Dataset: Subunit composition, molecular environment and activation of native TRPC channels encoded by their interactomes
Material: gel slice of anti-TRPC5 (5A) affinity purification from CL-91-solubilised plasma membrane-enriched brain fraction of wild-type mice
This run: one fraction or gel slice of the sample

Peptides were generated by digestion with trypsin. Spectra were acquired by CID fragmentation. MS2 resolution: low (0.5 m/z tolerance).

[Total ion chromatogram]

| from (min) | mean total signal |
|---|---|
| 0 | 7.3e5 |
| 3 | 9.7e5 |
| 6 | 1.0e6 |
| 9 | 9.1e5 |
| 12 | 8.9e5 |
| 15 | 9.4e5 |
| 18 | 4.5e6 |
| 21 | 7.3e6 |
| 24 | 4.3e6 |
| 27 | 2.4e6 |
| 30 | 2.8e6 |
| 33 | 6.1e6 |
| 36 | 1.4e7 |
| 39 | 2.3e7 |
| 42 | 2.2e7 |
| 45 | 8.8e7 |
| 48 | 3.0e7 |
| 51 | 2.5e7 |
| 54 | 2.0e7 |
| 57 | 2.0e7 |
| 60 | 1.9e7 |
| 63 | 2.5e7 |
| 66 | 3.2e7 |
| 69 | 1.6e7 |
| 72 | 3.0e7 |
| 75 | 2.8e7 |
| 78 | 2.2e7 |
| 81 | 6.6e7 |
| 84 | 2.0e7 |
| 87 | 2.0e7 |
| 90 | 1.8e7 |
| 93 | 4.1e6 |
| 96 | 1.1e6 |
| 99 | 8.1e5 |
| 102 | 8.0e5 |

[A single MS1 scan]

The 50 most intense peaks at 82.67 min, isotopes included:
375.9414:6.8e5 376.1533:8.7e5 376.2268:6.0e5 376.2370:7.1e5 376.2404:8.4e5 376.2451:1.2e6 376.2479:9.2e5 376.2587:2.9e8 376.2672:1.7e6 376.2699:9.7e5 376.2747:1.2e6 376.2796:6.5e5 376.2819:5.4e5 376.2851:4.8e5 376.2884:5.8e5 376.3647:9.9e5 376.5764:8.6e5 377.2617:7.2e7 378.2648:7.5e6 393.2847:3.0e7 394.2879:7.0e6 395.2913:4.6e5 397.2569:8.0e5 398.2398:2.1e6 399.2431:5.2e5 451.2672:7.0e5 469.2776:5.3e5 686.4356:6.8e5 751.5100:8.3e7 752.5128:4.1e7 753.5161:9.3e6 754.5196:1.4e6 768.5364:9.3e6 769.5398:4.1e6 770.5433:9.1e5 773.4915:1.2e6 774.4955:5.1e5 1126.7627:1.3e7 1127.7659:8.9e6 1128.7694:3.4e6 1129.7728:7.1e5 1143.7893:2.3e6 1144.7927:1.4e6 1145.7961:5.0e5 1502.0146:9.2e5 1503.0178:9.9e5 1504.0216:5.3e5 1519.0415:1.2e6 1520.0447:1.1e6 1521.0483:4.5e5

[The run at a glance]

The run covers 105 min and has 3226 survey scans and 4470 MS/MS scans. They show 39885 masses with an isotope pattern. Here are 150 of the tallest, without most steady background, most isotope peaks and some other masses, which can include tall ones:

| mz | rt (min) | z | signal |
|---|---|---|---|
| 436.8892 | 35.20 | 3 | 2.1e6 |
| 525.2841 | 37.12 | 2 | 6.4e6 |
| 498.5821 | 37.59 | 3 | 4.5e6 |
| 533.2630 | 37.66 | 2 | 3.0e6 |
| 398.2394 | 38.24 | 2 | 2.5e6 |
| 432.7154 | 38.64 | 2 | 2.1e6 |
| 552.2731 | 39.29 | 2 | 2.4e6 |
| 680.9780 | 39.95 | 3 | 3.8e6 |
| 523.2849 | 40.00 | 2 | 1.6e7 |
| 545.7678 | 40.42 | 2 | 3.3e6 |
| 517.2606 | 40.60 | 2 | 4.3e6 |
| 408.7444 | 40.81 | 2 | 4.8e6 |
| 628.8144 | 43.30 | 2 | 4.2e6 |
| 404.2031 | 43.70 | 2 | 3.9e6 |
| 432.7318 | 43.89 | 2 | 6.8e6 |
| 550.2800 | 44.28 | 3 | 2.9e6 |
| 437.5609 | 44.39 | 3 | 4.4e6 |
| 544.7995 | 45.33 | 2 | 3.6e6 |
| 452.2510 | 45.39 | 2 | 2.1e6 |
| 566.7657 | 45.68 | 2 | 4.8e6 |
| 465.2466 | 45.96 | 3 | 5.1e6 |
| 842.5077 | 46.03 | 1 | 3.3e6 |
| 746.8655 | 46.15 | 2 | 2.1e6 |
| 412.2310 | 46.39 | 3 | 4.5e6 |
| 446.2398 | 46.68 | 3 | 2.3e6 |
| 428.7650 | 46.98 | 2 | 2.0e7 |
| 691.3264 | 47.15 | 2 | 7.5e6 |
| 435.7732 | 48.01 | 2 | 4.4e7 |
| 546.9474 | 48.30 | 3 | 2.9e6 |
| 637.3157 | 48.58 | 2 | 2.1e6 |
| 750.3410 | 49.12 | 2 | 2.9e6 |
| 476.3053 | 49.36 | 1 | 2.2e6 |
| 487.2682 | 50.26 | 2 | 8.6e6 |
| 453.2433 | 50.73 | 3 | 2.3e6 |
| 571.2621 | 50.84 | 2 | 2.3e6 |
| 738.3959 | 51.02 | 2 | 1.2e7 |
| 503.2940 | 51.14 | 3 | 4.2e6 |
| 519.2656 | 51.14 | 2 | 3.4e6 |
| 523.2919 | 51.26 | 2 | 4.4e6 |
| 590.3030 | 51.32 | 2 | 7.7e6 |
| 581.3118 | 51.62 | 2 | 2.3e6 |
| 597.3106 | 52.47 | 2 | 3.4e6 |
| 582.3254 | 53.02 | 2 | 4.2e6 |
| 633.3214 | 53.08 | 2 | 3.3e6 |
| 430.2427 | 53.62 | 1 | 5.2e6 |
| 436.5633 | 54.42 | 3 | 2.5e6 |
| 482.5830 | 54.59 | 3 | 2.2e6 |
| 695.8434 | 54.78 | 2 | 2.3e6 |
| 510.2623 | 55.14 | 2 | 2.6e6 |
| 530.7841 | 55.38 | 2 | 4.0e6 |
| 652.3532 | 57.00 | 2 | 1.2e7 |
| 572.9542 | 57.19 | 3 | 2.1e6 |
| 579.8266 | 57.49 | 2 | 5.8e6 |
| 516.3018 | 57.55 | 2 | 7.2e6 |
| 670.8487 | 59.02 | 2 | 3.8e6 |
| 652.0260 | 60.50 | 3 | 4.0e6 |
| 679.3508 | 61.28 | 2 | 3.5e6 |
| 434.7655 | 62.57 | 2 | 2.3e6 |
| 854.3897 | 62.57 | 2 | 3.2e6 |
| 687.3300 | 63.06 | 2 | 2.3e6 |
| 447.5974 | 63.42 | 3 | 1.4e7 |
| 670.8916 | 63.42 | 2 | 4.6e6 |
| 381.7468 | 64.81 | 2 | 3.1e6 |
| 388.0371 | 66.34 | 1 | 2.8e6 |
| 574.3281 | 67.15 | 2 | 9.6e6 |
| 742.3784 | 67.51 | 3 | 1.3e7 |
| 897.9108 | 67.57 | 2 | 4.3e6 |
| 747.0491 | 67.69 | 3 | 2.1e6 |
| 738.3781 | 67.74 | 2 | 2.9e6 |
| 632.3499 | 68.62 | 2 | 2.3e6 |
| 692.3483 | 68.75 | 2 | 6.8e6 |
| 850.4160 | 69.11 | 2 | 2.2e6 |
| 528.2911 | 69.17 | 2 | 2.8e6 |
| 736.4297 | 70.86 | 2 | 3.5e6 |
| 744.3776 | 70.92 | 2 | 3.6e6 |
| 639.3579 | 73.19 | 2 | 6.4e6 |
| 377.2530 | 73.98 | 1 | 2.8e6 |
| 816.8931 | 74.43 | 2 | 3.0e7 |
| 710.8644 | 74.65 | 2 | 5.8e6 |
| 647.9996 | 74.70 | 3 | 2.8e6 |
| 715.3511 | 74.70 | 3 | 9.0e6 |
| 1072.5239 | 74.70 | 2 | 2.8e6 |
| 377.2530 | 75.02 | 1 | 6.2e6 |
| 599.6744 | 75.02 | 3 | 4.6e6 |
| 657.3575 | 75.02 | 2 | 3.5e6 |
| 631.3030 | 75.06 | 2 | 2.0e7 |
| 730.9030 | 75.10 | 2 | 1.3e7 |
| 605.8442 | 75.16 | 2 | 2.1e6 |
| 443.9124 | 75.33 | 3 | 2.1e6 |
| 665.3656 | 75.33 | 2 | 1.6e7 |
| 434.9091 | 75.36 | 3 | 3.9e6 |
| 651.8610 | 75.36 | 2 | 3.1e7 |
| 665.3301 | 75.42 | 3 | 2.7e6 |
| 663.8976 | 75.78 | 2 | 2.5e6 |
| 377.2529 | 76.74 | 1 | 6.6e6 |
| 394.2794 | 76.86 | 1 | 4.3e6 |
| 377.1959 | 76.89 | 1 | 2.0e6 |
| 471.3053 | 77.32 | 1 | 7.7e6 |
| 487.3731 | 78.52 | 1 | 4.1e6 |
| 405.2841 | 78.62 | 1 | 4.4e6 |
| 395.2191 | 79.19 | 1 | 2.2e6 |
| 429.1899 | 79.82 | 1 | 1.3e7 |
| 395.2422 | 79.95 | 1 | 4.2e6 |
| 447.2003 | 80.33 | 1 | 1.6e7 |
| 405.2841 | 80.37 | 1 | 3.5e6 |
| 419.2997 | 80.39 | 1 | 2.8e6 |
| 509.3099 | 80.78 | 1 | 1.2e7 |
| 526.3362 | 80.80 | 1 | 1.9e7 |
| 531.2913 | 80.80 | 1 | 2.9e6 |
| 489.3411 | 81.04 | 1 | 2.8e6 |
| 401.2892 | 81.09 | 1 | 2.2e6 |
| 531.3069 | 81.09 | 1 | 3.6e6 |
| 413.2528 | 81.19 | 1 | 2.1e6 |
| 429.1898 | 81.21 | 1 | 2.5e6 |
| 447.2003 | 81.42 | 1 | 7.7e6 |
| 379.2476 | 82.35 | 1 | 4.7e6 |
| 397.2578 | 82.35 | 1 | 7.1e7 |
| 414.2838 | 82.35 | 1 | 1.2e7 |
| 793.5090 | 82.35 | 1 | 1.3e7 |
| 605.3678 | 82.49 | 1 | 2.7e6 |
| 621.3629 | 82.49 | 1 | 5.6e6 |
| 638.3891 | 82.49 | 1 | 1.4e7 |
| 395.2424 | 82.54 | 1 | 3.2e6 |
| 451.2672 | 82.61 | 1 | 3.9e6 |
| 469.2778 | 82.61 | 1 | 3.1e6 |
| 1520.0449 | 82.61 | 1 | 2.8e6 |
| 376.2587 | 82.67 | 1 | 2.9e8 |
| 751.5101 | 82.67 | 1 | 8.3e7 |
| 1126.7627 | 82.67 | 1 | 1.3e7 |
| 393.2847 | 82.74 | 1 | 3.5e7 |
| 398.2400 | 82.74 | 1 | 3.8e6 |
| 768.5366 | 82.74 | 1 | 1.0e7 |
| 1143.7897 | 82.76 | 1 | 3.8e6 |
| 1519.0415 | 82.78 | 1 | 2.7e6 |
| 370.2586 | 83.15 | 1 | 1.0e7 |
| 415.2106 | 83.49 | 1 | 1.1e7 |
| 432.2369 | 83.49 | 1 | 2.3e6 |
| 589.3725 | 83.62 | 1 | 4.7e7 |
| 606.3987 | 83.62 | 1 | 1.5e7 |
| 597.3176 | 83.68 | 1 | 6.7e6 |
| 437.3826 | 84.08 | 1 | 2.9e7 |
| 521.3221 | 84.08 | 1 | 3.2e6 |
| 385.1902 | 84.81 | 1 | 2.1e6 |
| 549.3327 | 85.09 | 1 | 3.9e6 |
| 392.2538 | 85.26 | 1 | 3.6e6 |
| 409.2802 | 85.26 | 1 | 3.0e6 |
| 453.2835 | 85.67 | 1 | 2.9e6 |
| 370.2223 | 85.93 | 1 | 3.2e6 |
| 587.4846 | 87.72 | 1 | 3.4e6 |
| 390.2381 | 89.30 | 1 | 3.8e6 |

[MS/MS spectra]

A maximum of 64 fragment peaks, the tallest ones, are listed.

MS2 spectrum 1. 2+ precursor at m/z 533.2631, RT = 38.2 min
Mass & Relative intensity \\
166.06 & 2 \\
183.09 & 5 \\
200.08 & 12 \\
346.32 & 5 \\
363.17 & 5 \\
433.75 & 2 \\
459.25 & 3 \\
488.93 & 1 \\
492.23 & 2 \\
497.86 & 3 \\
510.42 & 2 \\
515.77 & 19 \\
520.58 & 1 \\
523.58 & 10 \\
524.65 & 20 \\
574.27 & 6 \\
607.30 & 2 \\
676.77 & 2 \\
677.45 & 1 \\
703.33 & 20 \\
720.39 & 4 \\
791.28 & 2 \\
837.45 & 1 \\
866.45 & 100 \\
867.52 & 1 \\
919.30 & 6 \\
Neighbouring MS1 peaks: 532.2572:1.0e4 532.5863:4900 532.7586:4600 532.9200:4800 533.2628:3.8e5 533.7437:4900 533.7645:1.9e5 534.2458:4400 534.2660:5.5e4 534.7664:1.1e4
Ion assignments: 459.25 is y(4); 574.27 is y(5); 703.33 is y(6); 866.45 is y(7); 497.86 is y(8)(2+); 200.08 is b(2); 363.17 is b(3); 492.23 is b(4); 607.30 is b(5); 720.39 is b(6); 791.28 is b(7); 919.30 is b(8); 183.09 is b(2)-17; 867.52 is y(7) 13C
Suggested sequence: AQYEDIAQK, almost certain, 99%
Protein: Keratin, type II cytoskeletal 1 (KRT1, P04264, Homo sapiens) (or a close relative), a common contaminant

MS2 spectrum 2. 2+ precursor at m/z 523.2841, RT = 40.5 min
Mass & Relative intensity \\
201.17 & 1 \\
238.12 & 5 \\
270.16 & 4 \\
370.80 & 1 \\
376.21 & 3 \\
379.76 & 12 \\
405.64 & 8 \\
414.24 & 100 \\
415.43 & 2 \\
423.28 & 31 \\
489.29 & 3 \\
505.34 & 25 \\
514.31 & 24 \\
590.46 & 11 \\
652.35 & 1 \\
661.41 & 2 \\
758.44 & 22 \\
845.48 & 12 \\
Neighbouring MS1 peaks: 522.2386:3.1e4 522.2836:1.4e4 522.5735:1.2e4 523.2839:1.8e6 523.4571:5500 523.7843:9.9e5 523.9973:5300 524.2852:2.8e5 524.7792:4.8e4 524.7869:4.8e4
Ion assignments: 376.21 is y(3); 489.29 is y(4); 590.46 is y(5); 661.41 is y(6); 758.44 is y(7); 379.76 is y(7)(2+); 845.48 is y(8); 423.28 is y(8)(2+); 201.17 is b(2); 414.24 is y(8)-18(2+); 270.16 is b(3)-18; 652.35 is b(7)-18; 514.31 is parent-18(2+)
Suggested sequence: LSSPATLNSR, almost certain, 99%
Protein: Trypsin (P00761, Sus scrofa), a common contaminant

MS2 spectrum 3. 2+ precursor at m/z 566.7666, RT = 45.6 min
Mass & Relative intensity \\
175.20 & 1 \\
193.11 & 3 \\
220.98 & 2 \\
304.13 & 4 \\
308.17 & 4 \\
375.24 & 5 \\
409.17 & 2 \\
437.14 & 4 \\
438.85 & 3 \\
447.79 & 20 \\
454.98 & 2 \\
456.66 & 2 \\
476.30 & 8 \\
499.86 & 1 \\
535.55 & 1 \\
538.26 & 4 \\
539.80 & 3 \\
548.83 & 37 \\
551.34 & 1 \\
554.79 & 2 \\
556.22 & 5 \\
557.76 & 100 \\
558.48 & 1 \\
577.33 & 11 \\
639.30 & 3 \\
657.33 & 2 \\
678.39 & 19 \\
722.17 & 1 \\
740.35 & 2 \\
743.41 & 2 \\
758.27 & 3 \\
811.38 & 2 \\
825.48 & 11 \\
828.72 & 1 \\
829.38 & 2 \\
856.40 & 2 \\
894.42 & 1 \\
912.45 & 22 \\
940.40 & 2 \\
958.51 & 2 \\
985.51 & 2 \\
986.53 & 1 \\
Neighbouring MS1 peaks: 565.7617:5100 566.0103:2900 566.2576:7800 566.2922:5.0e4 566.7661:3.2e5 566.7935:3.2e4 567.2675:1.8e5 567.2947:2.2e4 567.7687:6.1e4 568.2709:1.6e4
Ion assignments: 175.20 is y(1); 304.13 is y(2); 375.24 is y(3); 476.30 is y(4); 577.33 is y(5); 678.39 is y(6); 825.48 is y(7); 912.45 is y(8); 456.66 is y(8)(2+); 308.17 is b(3); 556.22 is b(5); 657.33 is b(6); 758.27 is b(7); 829.38 is b(8); 894.42 is y(8)-18; 447.79 is y(8)-18(2+); 437.14 is b(4)-18; 639.30 is b(6)-18; 740.35 is b(7)-18; 811.38 is b(8)-18; 940.40 is b(9)-18; 193.11 is a(2); 557.76 is parent-18(2+)
Suggested sequence: GYSFTTTAER, almost certain, 99%
Protein: Actin, cytoplasmic 2 (Actg1, P63260) (or a close relative)

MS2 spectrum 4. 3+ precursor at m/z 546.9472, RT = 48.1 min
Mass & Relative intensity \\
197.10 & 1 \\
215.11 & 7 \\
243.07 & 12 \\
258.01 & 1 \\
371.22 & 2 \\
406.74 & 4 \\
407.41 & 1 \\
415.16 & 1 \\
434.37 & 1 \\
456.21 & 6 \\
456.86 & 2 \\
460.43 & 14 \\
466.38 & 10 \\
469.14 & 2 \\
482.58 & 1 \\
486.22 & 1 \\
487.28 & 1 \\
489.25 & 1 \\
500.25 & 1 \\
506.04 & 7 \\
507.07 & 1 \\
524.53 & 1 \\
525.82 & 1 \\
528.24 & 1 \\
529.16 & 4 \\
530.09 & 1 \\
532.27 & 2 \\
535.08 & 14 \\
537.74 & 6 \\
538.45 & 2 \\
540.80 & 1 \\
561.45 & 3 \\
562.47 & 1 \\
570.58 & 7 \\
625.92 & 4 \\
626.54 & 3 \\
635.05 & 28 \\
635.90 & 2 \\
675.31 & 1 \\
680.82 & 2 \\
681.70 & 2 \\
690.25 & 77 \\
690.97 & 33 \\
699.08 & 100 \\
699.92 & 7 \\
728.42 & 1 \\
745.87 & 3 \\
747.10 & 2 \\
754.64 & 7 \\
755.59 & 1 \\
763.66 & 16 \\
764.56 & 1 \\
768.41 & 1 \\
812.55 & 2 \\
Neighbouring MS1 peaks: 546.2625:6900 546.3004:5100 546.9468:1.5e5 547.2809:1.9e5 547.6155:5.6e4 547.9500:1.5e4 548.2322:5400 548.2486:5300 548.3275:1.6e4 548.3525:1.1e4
Ion assignments: 812.55 is y(7); 406.74 is y(7)(2+); 456.21 is y(8)(2+); 506.04 is y(9)(2+); 570.58 is y(10)(2+); 635.05 is y(11)(2+); 699.08 is y(12)(2+); 466.38 is y(12)(3+); 763.66 is y(13)(2+); 243.07 is b(2); 625.92 is y(11)-18(2+); 460.43 is y(12)-18(3+); 215.11 is a(2); 690.25 is y(12)-18(2+) or y(12)-17(2+)
Suggested sequence: LEQEEVVHLQATDK, almost certain, 99%
Protein: Complement C1q subcomponent subunit B (C1qb, P14106)

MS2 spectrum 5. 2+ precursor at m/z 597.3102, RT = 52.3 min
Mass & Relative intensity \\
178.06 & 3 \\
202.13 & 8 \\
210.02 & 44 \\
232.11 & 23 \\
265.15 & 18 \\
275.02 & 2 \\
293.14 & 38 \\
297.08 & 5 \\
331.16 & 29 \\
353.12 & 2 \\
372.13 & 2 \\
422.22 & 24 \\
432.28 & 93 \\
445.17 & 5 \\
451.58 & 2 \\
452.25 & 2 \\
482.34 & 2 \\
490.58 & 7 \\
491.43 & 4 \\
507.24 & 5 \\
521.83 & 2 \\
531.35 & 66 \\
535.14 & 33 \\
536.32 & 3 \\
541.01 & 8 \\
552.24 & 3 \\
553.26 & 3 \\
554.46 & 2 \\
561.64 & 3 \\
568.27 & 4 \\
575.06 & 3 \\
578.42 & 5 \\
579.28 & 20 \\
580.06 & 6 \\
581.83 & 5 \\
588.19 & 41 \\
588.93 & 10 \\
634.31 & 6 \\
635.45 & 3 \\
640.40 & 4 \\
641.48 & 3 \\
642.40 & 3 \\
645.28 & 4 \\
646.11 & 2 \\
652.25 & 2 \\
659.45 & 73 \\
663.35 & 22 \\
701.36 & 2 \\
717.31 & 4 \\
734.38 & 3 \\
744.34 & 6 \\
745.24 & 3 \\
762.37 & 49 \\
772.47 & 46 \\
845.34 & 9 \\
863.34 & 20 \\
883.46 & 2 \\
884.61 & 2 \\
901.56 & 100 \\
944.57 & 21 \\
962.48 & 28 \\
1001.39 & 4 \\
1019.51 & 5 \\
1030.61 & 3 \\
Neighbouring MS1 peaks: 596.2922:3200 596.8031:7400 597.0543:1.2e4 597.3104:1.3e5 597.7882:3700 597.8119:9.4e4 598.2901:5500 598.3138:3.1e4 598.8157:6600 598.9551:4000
Ion assignments: 232.11 is y(2); 331.16 is y(3); 432.28 is y(4); 531.35 is y(5); 659.45 is y(6); 772.47 is y(7); 901.56 is y(8); 1030.61 is y(9); 293.14 is b(2); 422.22 is b(3); 535.14 is b(4); 663.35 is b(5); 762.37 is b(6); 863.34 is b(7); 962.48 is b(8); 1019.51 is b(9); 883.46 is y(8)-18; 645.28 is b(5)-18; 744.34 is b(6)-18; 845.34 is b(7)-18; 944.57 is b(8)-18; 265.15 is a(2); 507.24 is a(4); 734.38 is a(6); 588.19 is parent-18(2+); 536.32 is b(4) 13C; 745.24 is b(6)-18 13C
Suggested sequence: YEELQVTVGR, almost certain, 99%
Protein: Keratin, type II cytoskeletal 2 epidermal (KRT2, P35908, Homo sapiens) (or a close relative), a common contaminant

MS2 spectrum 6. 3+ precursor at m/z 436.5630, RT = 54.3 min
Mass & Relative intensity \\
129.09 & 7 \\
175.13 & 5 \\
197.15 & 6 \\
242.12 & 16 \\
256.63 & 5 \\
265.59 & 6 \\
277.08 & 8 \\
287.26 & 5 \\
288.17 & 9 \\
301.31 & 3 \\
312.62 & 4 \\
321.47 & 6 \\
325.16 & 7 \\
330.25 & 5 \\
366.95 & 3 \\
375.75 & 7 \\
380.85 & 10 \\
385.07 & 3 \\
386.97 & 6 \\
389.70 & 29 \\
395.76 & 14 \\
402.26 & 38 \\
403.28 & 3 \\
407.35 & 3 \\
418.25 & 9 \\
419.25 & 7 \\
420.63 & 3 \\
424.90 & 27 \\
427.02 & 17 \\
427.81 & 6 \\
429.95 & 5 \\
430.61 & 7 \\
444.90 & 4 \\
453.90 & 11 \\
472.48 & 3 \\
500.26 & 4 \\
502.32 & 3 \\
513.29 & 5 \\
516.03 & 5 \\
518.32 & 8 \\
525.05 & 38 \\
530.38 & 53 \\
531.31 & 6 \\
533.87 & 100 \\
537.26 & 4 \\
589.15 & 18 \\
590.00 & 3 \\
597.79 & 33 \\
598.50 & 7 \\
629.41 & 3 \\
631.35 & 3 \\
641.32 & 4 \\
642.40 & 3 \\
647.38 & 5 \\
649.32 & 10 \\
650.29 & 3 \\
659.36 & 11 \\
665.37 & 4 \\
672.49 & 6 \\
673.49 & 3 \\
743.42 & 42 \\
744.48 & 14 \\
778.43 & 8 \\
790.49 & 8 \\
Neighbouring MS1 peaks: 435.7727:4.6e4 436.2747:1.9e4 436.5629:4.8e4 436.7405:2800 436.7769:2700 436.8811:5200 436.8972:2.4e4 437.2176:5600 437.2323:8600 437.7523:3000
Ion assignments: 175.13 is y(1); 288.17 is y(2); 402.26 is y(3); 530.38 is y(4); 659.36 is y(5); 330.25 is y(5)(2+); 790.49 is y(6); 395.76 is y(6)(2+); 533.87 is y(8)(2+); 597.79 is y(9)(2+); 242.12 is b(2); 518.32 is b(4); 649.32 is b(5); 325.16 is b(5)(2+); 778.43 is b(6); 389.70 is b(6)(2+); 453.90 is b(7)(2+); 513.29 is y(4)-17; 500.26 is b(4)-18; 631.35 is b(5)-18; 380.85 is b(6)-18(2+); 403.28 is y(3) 13C; 531.31 is y(4) 13C; 650.29 is b(5) 13C
Suggested sequence: IKFEMEQNLR, almost certain, 99%
Protein: Keratin, type I cytoskeletal 9 (KRT9, P35527, Homo sapiens) (or a close relative), a common contaminant

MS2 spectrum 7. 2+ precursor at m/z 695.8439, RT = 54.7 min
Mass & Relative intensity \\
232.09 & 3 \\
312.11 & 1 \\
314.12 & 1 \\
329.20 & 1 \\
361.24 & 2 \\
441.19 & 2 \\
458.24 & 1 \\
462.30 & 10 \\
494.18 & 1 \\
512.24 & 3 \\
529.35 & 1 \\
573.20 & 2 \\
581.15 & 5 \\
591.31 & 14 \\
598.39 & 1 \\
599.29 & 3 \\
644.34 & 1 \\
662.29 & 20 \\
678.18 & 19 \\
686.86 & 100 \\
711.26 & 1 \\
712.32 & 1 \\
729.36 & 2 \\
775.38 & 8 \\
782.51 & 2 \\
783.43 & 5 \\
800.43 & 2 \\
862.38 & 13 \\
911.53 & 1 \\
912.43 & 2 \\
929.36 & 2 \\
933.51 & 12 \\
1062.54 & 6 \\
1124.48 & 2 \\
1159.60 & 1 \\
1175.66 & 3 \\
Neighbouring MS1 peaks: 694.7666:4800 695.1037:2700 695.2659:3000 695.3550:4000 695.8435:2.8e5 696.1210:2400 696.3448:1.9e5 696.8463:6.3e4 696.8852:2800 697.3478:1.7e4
Ion assignments: 232.09 is y(2); 361.24 is y(3); 462.30 is y(4); 591.31 is y(5); 662.29 is y(6); 775.38 is y(7); 862.38 is y(8); 933.51 is y(9); 1062.54 is y(10); 1175.66 is y(11); 729.36 is b(7); 800.43 is b(8); 1159.60 is b(11); 441.19 is b(4)-17; 512.24 is b(5)-17; 599.29 is b(6)-17; 783.43 is b(8)-17; 686.86 is parent-18(2+)
Suggested sequence: QSLEASLAETEGR, almost certain, 99%
Protein: Keratin, type I cytoskeletal 10 (KRT10, P13645, Homo sapiens) (or a close relative), a common contaminant

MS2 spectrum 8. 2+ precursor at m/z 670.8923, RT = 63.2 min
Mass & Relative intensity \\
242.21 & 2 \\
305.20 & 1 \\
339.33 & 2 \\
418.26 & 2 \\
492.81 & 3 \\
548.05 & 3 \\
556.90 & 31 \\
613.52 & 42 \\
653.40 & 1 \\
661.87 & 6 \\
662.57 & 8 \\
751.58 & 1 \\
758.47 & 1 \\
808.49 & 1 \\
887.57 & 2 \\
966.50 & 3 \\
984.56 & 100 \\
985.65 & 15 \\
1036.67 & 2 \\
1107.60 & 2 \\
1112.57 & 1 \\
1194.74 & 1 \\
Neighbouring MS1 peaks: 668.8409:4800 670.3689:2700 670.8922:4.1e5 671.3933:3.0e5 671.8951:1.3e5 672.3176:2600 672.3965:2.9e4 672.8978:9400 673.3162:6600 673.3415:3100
Ion assignments: 305.20 is y(3); 418.26 is y(4); 984.56 is y(9); 492.81 is y(9)(2+); 556.90 is y(10)(2+); 613.52 is y(11)(2+); 1036.67 is b(9); 1107.60 is b(10); 1194.74 is b(11); 966.50 is y(9)-18; 548.05 is y(10)-18(2+); 661.87 is parent-18(2+); 985.65 is y(9) 13C
Suggested sequence: DLKPENLLLASK, almost certain, 99%
Protein: Calcium/calmodulin-dependent protein kinase type II subunit alpha (Camk2a, P11798) (or a close relative)

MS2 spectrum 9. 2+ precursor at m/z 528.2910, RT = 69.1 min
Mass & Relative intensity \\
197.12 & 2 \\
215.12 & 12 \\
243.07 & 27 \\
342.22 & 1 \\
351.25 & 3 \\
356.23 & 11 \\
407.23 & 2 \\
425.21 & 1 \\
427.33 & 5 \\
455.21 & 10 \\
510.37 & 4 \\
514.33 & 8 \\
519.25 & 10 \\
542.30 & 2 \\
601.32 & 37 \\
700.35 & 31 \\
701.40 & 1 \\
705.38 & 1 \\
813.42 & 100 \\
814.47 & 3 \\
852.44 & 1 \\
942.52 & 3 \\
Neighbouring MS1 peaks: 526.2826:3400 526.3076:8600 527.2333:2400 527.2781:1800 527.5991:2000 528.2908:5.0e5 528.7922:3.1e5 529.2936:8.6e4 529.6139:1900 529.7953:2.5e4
Ion assignments: 351.25 is y(3); 514.33 is y(4); 601.32 is y(5); 700.35 is y(6); 813.42 is y(7); 942.52 is y(8); 243.07 is b(2); 356.23 is b(3); 455.21 is b(4); 542.30 is b(5); 705.38 is b(6); 852.44 is b(7); 215.12 is a(2); 427.33 is a(4); 519.25 is parent-18(2+); 701.40 is y(6) 13C; 814.47 is y(7) 13C
Suggested sequence: LELVSYFGK, almost certain, 99%
Protein: 2',3'-cyclic-nucleotide 3'-phosphodiesterase (Cnp, P16330)

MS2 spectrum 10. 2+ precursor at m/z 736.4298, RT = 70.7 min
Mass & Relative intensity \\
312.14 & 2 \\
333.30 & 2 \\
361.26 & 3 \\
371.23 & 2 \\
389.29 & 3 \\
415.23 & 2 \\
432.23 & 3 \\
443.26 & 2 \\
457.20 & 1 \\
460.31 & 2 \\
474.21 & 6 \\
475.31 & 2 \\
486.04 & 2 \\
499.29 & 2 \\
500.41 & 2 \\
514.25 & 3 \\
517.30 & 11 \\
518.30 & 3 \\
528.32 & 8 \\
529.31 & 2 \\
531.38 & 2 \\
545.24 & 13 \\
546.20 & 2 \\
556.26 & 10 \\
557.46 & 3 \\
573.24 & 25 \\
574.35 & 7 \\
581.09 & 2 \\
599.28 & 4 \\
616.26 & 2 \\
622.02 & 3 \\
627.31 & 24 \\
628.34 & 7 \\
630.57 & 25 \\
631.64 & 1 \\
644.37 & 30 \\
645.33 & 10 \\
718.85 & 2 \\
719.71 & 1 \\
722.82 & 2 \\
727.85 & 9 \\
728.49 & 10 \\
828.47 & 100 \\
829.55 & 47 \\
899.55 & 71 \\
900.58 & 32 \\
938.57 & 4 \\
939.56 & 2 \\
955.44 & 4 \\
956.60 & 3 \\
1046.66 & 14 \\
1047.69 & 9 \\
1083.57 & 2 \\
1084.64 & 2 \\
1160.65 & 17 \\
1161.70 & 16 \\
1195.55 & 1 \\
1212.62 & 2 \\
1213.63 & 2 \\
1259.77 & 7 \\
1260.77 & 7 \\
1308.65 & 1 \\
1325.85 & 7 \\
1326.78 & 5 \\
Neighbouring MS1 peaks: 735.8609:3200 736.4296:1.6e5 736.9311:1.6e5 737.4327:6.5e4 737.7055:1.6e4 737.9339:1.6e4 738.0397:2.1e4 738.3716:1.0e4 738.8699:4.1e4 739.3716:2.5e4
Ion assignments: 389.29 is y(3); 517.30 is y(4); 828.47 is y(7); 899.55 is y(8); 1046.66 is y(9); 1160.65 is y(10); 581.09 is y(10)(2+); 1259.77 is y(11); 573.24 is b(5); 644.37 is b(6); 955.44 is b(9); 1083.57 is b(10); 1212.62 is b(11); 1325.85 is b(12); 371.23 is y(3)-18; 499.29 is y(4)-18; 556.26 is b(5)-17; 627.31 is b(6)-17; 938.57 is b(9)-17; 545.24 is a(5); 630.57 is y(11)(2+) or y(5); 518.30 is y(4) 13C; 574.35 is b(5) 13C; 628.34 is b(6)-17 13C; 645.33 is b(6) 13C; 829.55 is y(7) 13C; 900.58 is y(8) 13C; 939.56 is b(9)-17 13C; 956.60 is b(9) 13C; 1047.69 is y(9) 13C; 1161.70 is y(10) 13C; 1213.63 is b(11) 13C; 1260.77 is y(11) 13C; 1326.78 is b(12) 13C
Suggested sequence: VIVNFAPTIQEIK, almost certain, 99%
Protein: Neuronal growth regulator 1 (Negr1, Q80Z24)

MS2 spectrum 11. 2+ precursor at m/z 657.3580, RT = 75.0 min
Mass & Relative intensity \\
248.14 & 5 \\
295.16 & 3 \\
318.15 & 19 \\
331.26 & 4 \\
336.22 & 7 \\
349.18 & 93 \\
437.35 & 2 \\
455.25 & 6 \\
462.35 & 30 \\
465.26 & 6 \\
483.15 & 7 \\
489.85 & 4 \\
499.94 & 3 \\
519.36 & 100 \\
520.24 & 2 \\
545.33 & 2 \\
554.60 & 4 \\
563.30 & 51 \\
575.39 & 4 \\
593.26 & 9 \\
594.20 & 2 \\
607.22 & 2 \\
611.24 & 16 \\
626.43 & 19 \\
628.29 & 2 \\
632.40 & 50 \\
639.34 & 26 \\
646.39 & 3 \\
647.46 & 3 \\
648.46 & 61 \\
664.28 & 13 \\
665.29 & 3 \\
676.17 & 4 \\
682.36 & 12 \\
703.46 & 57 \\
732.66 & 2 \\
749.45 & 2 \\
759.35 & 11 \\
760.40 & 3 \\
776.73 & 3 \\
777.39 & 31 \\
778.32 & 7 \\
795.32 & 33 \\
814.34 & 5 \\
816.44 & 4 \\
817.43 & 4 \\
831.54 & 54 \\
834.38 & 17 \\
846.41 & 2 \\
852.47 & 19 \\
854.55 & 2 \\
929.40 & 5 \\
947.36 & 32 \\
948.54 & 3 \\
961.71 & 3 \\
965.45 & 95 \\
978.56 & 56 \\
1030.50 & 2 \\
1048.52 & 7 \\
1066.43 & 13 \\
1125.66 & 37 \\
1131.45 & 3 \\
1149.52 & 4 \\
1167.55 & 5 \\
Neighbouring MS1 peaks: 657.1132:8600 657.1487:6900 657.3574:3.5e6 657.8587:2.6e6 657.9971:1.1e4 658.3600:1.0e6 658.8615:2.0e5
Ion assignments: 248.14 is y(2); 349.18 is y(3); 462.35 is y(4); 519.36 is y(5); 632.40 is y(6); 703.46 is y(7); 831.54 is y(8); 978.56 is y(9); 489.85 is y(9)(2+); 1125.66 is y(10); 563.30 is y(10)(2+); 336.22 is b(3); 483.15 is b(4); 611.24 is b(5); 682.36 is b(6); 795.32 is b(7); 852.47 is b(8); 965.45 is b(9); 1066.43 is b(10); 1167.55 is b(11); 331.26 is y(3)-18; 318.15 is b(3)-18; 465.26 is b(4)-18; 593.26 is b(5)-18; 664.28 is b(6)-18; 777.39 is b(7)-18; 834.38 is b(8)-18; 1048.52 is b(10)-18; 1149.52 is b(11)-18; 455.25 is a(4); 648.46 is parent-18(2+); 520.24 is y(5) 13C
Suggested sequence: TSFFQALGITTK, almost certain, 99%
Protein: Large ribosomal subunit protein uL10 (Rplp0, P14869)

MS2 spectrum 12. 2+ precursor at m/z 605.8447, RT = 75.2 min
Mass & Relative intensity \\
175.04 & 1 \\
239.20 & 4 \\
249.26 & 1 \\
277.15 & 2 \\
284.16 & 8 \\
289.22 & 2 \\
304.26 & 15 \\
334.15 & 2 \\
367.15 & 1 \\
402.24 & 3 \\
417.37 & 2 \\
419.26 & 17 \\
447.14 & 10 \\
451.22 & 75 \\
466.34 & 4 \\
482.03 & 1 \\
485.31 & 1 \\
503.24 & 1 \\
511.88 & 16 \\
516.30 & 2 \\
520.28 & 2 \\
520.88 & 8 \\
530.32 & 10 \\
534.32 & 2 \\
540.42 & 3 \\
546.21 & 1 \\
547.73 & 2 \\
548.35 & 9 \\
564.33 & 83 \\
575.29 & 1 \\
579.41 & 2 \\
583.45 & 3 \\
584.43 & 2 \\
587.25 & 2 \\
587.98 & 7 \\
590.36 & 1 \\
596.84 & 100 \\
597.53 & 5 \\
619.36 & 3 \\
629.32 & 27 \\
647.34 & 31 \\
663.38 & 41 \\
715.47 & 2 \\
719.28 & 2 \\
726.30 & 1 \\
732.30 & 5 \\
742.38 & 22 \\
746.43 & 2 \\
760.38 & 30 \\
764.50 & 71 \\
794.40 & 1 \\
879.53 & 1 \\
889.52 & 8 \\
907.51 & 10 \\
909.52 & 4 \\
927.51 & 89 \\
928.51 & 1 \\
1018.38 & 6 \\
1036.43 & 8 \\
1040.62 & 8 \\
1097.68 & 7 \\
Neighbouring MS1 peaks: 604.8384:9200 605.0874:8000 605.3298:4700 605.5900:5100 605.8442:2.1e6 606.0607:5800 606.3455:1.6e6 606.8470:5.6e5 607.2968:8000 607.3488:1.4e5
Ion assignments: 304.26 is y(2); 451.22 is y(3); 564.33 is y(4); 663.38 is y(5); 764.50 is y(6); 927.51 is y(7); 1040.62 is y(8); 520.88 is y(8)(2+); 1097.68 is y(9); 284.16 is b(3); 447.14 is b(4); 548.35 is b(5); 647.34 is b(6); 760.38 is b(7); 907.51 is b(8); 1036.43 is b(9); 909.52 is y(7)-18; 511.88 is y(8)-18(2+); 540.42 is y(9)-18(2+); 530.32 is b(5)-18; 629.32 is b(6)-18; 742.38 is b(7)-18; 889.52 is b(8)-18; 419.26 is a(4); 520.28 is a(5); 619.36 is a(6); 596.84 is parent-18(2+); 928.51 is y(7) 13C
Suggested sequence: LGIYTVLFER, almost certain, 99%
Protein: Mitochondrial 2-oxoglutarate/malate carrier protein (Slc25a11, Q9CR62)

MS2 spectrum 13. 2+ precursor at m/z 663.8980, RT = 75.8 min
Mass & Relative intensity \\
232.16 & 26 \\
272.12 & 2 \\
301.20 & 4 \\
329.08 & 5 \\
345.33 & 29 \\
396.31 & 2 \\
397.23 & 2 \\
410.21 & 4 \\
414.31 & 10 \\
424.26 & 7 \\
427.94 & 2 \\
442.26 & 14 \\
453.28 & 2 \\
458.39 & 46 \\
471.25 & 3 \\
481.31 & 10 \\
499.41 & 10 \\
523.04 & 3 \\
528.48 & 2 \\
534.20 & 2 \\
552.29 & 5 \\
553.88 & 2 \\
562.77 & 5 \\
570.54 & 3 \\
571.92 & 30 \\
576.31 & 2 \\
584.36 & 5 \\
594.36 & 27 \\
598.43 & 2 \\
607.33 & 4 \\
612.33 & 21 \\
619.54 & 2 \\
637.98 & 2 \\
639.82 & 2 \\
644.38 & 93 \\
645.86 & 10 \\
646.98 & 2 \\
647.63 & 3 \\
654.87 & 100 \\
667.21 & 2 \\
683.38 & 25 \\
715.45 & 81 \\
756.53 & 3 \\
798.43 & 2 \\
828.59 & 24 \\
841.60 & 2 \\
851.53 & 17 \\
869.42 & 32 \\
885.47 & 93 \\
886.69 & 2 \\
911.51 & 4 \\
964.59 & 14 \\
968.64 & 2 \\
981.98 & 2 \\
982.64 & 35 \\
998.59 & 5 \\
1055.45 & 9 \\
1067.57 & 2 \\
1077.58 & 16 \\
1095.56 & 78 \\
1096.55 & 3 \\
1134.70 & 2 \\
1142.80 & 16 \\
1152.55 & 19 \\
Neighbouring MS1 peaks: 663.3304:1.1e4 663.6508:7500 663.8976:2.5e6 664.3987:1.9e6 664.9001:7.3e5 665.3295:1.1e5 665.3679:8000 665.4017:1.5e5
Ion assignments: 232.16 is y(2); 345.33 is y(3); 458.39 is y(4); 644.38 is y(5); 715.45 is y(6); 828.59 is y(7); 885.47 is y(8); 998.59 is y(9); 1055.45 is y(10); 1142.80 is y(11); 571.92 is y(11)(2+); 607.33 is y(12)(2+); 272.12 is b(3); 329.08 is b(4); 442.26 is b(5); 499.41 is b(6); 612.33 is b(7); 683.38 is b(8); 869.42 is b(9); 982.64 is b(10); 1095.56 is b(11); 1152.55 is b(12); 424.26 is b(5)-18; 481.31 is b(6)-18; 594.36 is b(7)-18; 851.53 is b(9)-18; 964.59 is b(10)-18; 1077.58 is b(11)-18; 1134.70 is b(12)-18; 301.20 is a(4); 414.31 is a(5); 471.25 is a(6); 584.36 is a(7); 654.87 is parent-18(2+); 1096.55 is b(11) 13C
Suggested sequence: IASGLGLAWIIGR, almost certain, 99%
Protein: Glutathione S-transferase 3, mitochondrial (Mgst3, Q9CPU4)

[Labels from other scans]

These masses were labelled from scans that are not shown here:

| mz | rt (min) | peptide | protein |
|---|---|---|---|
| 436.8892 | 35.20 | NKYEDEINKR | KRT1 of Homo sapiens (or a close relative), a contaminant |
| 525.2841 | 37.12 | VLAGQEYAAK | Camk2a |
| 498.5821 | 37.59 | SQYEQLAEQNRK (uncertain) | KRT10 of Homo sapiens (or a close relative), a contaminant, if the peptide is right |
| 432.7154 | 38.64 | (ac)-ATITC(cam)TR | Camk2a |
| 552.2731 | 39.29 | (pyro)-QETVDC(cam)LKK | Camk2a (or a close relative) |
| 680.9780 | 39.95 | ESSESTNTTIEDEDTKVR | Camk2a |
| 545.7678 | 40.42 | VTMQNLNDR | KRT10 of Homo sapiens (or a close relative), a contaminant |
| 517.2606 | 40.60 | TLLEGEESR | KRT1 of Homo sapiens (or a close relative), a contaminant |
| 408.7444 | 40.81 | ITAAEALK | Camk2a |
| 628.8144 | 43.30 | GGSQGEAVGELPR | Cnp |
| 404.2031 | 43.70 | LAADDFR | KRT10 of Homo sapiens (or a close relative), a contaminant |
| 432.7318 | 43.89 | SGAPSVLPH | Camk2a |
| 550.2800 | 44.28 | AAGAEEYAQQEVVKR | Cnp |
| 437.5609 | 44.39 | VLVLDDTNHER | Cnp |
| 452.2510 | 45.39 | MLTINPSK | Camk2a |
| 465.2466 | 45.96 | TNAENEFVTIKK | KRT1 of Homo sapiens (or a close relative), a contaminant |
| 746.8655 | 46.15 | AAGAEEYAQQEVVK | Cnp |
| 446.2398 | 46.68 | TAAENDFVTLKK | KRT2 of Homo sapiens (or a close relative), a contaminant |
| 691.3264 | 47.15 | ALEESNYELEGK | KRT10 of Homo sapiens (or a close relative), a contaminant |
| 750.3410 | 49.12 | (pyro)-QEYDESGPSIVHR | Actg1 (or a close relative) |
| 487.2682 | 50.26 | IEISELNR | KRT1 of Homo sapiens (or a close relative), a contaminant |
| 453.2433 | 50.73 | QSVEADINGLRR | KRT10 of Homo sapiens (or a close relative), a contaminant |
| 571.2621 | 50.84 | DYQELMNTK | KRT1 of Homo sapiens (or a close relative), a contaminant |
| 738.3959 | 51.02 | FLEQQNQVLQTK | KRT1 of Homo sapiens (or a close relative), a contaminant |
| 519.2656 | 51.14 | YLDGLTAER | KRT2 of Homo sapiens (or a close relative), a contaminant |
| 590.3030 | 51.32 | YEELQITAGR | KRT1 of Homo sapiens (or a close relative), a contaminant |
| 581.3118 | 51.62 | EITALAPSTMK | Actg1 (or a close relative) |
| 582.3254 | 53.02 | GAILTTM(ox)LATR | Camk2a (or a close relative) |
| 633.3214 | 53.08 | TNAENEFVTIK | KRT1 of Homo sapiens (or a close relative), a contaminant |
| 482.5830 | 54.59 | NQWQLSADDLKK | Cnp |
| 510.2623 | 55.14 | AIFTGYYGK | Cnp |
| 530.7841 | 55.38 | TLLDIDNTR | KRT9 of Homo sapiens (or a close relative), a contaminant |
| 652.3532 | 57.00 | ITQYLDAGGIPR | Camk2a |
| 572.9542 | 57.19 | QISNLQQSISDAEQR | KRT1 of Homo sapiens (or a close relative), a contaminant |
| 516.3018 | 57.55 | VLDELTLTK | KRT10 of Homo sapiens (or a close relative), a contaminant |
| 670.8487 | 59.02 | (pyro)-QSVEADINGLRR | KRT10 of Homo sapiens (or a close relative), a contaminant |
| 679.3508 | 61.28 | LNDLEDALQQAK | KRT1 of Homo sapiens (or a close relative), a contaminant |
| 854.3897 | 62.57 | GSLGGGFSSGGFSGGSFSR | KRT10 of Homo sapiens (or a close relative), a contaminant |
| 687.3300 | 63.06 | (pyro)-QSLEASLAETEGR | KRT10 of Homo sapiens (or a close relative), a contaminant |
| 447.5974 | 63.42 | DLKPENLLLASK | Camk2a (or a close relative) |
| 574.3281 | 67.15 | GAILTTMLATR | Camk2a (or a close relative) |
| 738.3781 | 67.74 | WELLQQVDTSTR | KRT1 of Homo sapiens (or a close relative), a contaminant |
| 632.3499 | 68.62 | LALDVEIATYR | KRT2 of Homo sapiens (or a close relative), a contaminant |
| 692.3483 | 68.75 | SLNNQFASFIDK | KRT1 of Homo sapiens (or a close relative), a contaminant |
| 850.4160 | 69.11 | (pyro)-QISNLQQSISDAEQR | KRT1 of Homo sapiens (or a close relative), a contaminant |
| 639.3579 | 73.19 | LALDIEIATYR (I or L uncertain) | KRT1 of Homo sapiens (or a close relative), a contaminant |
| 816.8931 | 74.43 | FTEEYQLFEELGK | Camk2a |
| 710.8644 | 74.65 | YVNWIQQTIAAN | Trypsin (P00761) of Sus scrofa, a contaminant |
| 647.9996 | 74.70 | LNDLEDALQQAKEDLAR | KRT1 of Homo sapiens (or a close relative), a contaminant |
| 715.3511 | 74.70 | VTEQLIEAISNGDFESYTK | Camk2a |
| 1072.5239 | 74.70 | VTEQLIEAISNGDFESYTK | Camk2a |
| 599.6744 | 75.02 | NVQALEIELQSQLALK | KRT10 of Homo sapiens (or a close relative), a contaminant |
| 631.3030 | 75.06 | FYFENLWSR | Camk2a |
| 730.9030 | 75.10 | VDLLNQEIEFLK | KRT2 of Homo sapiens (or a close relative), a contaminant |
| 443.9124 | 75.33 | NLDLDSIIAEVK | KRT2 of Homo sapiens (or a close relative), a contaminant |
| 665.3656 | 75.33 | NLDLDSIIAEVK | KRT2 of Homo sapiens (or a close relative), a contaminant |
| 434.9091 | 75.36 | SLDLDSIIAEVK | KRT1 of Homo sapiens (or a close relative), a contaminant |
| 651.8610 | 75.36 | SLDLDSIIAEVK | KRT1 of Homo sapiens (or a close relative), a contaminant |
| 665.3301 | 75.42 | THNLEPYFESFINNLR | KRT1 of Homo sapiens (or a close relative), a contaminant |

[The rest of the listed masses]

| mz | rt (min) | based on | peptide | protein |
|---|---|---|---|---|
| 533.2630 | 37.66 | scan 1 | AQYEDIAQK | KRT1 of Homo sapiens (or a close relative), a contaminant |
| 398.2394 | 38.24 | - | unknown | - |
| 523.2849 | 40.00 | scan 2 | LSSPATLNSR | Trypsin (P00761) of Sus scrofa, a contaminant |
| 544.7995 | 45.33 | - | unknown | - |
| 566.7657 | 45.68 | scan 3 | GYSFTTTAER | Actg1 (or a close relative) |
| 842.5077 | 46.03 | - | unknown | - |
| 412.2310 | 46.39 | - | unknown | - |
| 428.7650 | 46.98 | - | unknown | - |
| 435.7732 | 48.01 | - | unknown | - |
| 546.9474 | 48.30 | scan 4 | LEQEEVVHLQATDK | C1qb |
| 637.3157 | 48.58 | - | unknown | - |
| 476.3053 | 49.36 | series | probably an ethoxylated polymer, one of a series 44.026 Da apart in neutral mass | - |
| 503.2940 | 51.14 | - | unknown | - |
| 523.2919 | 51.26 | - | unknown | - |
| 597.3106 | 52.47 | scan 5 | YEELQVTVGR | KRT2 of Homo sapiens (or a close relative), a contaminant |
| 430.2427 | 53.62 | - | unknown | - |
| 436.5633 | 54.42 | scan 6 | IKFEMEQNLR | KRT9 of Homo sapiens (or a close relative), a contaminant |
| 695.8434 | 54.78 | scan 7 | QSLEASLAETEGR | KRT10 of Homo sapiens (or a close relative), a contaminant |
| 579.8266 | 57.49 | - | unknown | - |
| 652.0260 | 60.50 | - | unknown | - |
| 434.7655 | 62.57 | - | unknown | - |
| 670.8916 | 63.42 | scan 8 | DLKPENLLLASK | Camk2a (or a close relative) |
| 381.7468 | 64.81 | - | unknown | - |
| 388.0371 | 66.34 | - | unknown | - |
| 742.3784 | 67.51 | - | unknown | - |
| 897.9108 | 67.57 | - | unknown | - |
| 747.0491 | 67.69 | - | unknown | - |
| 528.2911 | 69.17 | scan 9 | LELVSYFGK | Cnp |
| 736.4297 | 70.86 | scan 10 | VIVNFAPTIQEIK | Negr1 |
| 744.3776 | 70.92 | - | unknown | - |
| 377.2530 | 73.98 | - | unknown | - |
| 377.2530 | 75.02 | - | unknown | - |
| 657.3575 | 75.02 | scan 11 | TSFFQALGITTK | Rplp0 |
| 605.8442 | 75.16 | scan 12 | LGIYTVLFER | Slc25a11 |
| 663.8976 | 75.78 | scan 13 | IASGLGLAWIIGR | Mgst3 |
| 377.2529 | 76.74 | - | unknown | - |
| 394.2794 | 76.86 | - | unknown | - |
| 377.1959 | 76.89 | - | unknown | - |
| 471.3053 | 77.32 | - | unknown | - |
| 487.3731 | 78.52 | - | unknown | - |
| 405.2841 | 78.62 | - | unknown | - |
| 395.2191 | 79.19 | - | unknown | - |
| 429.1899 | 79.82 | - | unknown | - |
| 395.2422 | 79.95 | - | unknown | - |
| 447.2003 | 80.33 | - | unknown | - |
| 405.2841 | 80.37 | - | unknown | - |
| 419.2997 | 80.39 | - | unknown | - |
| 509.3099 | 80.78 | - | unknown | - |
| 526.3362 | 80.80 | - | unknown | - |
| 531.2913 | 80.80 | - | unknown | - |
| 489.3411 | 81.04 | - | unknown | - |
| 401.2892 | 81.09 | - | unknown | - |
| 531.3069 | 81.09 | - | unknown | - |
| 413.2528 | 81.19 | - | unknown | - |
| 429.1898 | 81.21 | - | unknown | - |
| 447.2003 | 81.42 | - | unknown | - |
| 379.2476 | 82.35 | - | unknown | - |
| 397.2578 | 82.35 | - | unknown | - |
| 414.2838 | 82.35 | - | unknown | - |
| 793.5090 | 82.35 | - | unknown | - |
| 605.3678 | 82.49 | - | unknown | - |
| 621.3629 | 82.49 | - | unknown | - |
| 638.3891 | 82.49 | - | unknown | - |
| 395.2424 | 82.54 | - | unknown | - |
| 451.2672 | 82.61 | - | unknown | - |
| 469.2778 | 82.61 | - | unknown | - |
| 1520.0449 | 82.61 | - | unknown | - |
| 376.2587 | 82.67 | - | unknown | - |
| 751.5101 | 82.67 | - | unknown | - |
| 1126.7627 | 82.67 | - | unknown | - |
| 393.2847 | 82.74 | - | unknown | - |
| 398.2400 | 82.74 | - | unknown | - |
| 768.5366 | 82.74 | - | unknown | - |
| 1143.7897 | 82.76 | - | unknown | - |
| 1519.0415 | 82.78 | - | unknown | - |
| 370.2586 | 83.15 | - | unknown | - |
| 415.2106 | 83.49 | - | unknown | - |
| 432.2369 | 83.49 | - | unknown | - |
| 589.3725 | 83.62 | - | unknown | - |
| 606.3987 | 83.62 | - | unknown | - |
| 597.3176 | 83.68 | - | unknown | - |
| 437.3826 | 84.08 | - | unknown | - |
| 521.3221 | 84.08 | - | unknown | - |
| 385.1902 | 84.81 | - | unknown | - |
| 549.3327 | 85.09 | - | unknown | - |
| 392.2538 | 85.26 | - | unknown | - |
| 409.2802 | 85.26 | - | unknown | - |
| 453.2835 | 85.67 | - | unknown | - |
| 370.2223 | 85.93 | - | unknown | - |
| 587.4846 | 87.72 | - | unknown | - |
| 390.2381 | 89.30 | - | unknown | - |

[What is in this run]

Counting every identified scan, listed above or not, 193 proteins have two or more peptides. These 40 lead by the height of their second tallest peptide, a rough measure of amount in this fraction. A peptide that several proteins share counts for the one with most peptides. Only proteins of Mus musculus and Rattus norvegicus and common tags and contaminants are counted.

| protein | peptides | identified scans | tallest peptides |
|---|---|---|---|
| Calcium/calmodulin-dependent protein kinase type II subunit alpha (Camk2a, P11798) | 35 | 148 | 3.0e7 2.0e7 1.4e7 |
| Trypsin (P00761, Sus scrofa), a common contaminant | 16 | 128 | 1.1e8 1.8e7 1.6e7 |
| Keratin, type II cytoskeletal 2 epidermal (KRT2, P35908, Homo sapiens), a common contaminant | 38 | 84 | 1.6e7 1.3e7 3.4e6 |
| Keratin, type II cytoskeletal 1 (KRT1, P04264, Homo sapiens), a common contaminant | 44 | 138 | 3.1e7 1.2e7 8.6e6 |
| Keratin, type I cytoskeletal 10 (KRT10, P13645, Homo sapiens), a common contaminant | 42 | 114 | 7.5e6 7.2e6 4.9e6 |
| Myelin basic protein (Mbp, P02688, Rattus norvegicus) | 15 | 82 | 1.5e7 5.4e6 3.3e6 |
| 2',3'-cyclic-nucleotide 3'-phosphodiesterase (Cnp, P16330) | 28 | 54 | 1.6e7 4.4e6 4.2e6 |
| Actin, cytoplasmic 2 (Actg1, P63260) | 22 | 71 | 4.8e6 2.9e6 2.7e6 |
| Complement C1q subcomponent subunit B (C1qb, P14106) | 10 | 20 | 4.2e6 2.9e6 1.7e6 |
| Keratin, type I cytoskeletal 9 (KRT9, P35527, Homo sapiens), a common contaminant | 27 | 64 | 4.0e6 2.5e6 2.2e6 |
| ADP/ATP translocase 2 (Slc25a5, P51881) | 16 | 21 | 2.9e6 2.0e6 1.8e6 |
| ADP/ATP translocase 1 (Slc25a4, P48962) | 9 | 11 | 1.7e6 1.5e6 1.4e6 |
| Complement C1q subcomponent subunit A (C1qa, P98086) | 8 | 19 | 1.8e6 1.4e6 1.2e6 |
| Keratin, type I cytoskeletal 14 (KRT14, P02533, Homo sapiens), a common contaminant | 19 | 27 | 1.3e6 1.1e6 8.6e5 |
| Non-selective voltage-gated ion channel VDAC1 (Vdac1, Q60932) | 12 | 14 | 1.1e6 1.1e6 5.1e5 |
| Glyceraldehyde-3-phosphate dehydrogenase (Gapdh, P16858) | 13 | 29 | 1.5e6 1.0e6 8.2e5 |
| Keratin, type II cytoskeletal 5 (KRT5, P13647, Homo sapiens), a common contaminant | 19 | 30 | 1.1e6 9.3e5 5.5e5 |
| Solute carrier family 25 member 3 (Slc25a3, Q8VEM8) | 12 | 18 | 1.2e6 8.4e5 8.4e5 |
| Neuronal growth regulator 1 (Negr1, Q80Z24) | 14 | 38 | 3.5e6 8.0e5 7.1e5 |
| Large ribosomal subunit protein uL10 (Rplp0, P14869) | 10 | 13 | 3.5e6 7.6e5 6.6e5 |
| Mitochondrial potassium channel (Ccdc51, Q3URS9) | 13 | 22 | 1.1e6 7.4e5 7.2e5 |
| Elongation factor 1-alpha 1 (Eef1a1, P10126) | 9 | 12 | 8.8e5 7.4e5 5.1e5 |
| Complement C1q subcomponent subunit C (C1qc, Q02105) | 8 | 17 | 7.6e5 7.0e5 6.8e5 |
| Tubulin alpha-1B chain (Tuba1b, P05213) (or a close relative) | 15 | 99 | 1.5e6 6.8e5 6.3e5 |
| Tubulin beta-2B chain (Tubb2b, Q9CWF2) (or a close relative) | 14 | 129 | 8.4e5 6.6e5 4.7e5 |
| Myelin proteolipid protein (Plp1, P60202) | 6 | 7 | 1.5e6 6.2e5 2.0e5 |
| Mitochondrial 2-oxoglutarate/malate carrier protein (Slc25a11, Q9CR62) | 8 | 13 | 2.1e6 5.0e5 4.2e5 |
| DnaJ homolog subfamily A member 2 (Dnaja2, Q9QYJ0) | 8 | 11 | 7.8e5 5.0e5 3.1e5 |
| Diacylglycerol O-acyltransferase 1 (Dgat1, Q9Z2A7) | 8 | 10 | 1.9e6 5.0e5 3.6e5 |
| AP-2 complex subunit mu (Ap2m1, P84091) | 14 | 19 | 6.0e5 4.9e5 4.4e5 |
| Small ribosomal subunit protein eS25 (Rps25, P62852) | 3 | 6 | 8.9e5 4.9e5 9.8e4 |
| Large ribosomal subunit protein eL14 (Rpl14, Q9CR57) | 3 | 4 | 5.0e5 4.9e5 6.0e4 |
| Transcriptional activator protein Pur-alpha (Pura, P42669) | 4 | 4 | 4.7e5 4.6e5 3.1e5 |
| Cytochrome c oxidase subunit NDUFA4 (Ndufa4, Q62425) | 2 | 2 | 6.0e5 4.5e5 |
| DnaJ homolog subfamily A member 1 (Dnaja1, P63037) | 4 | 6 | 4.6e5 4.3e5 1.3e5 |
| Microtubule-associated protein RP/EB family member 2 (Mapre2, Q8R001) | 11 | 15 | 4.7e5 4.1e5 3.9e5 |
| Tubulin alpha-1A chain (Tuba1a, P68369) (or a close relative) | 2 | 3 | 7.4e5 4.0e5 |
| Large ribosomal subunit protein eL27 (Rpl27, P61358) | 4 | 5 | 4.7e5 3.9e5 1.1e5 |
| Sodium/potassium-transporting ATPase subunit beta-1 (Atp1b1, P14094) | 6 | 7 | 2.0e6 3.6e5 1.7e5 |
| ATP synthase F(1) complex subunit gamma, mitochondrial (Atp5f1c, Q91VR2) | 5 | 6 | 6.9e5 3.5e5 2.0e5 |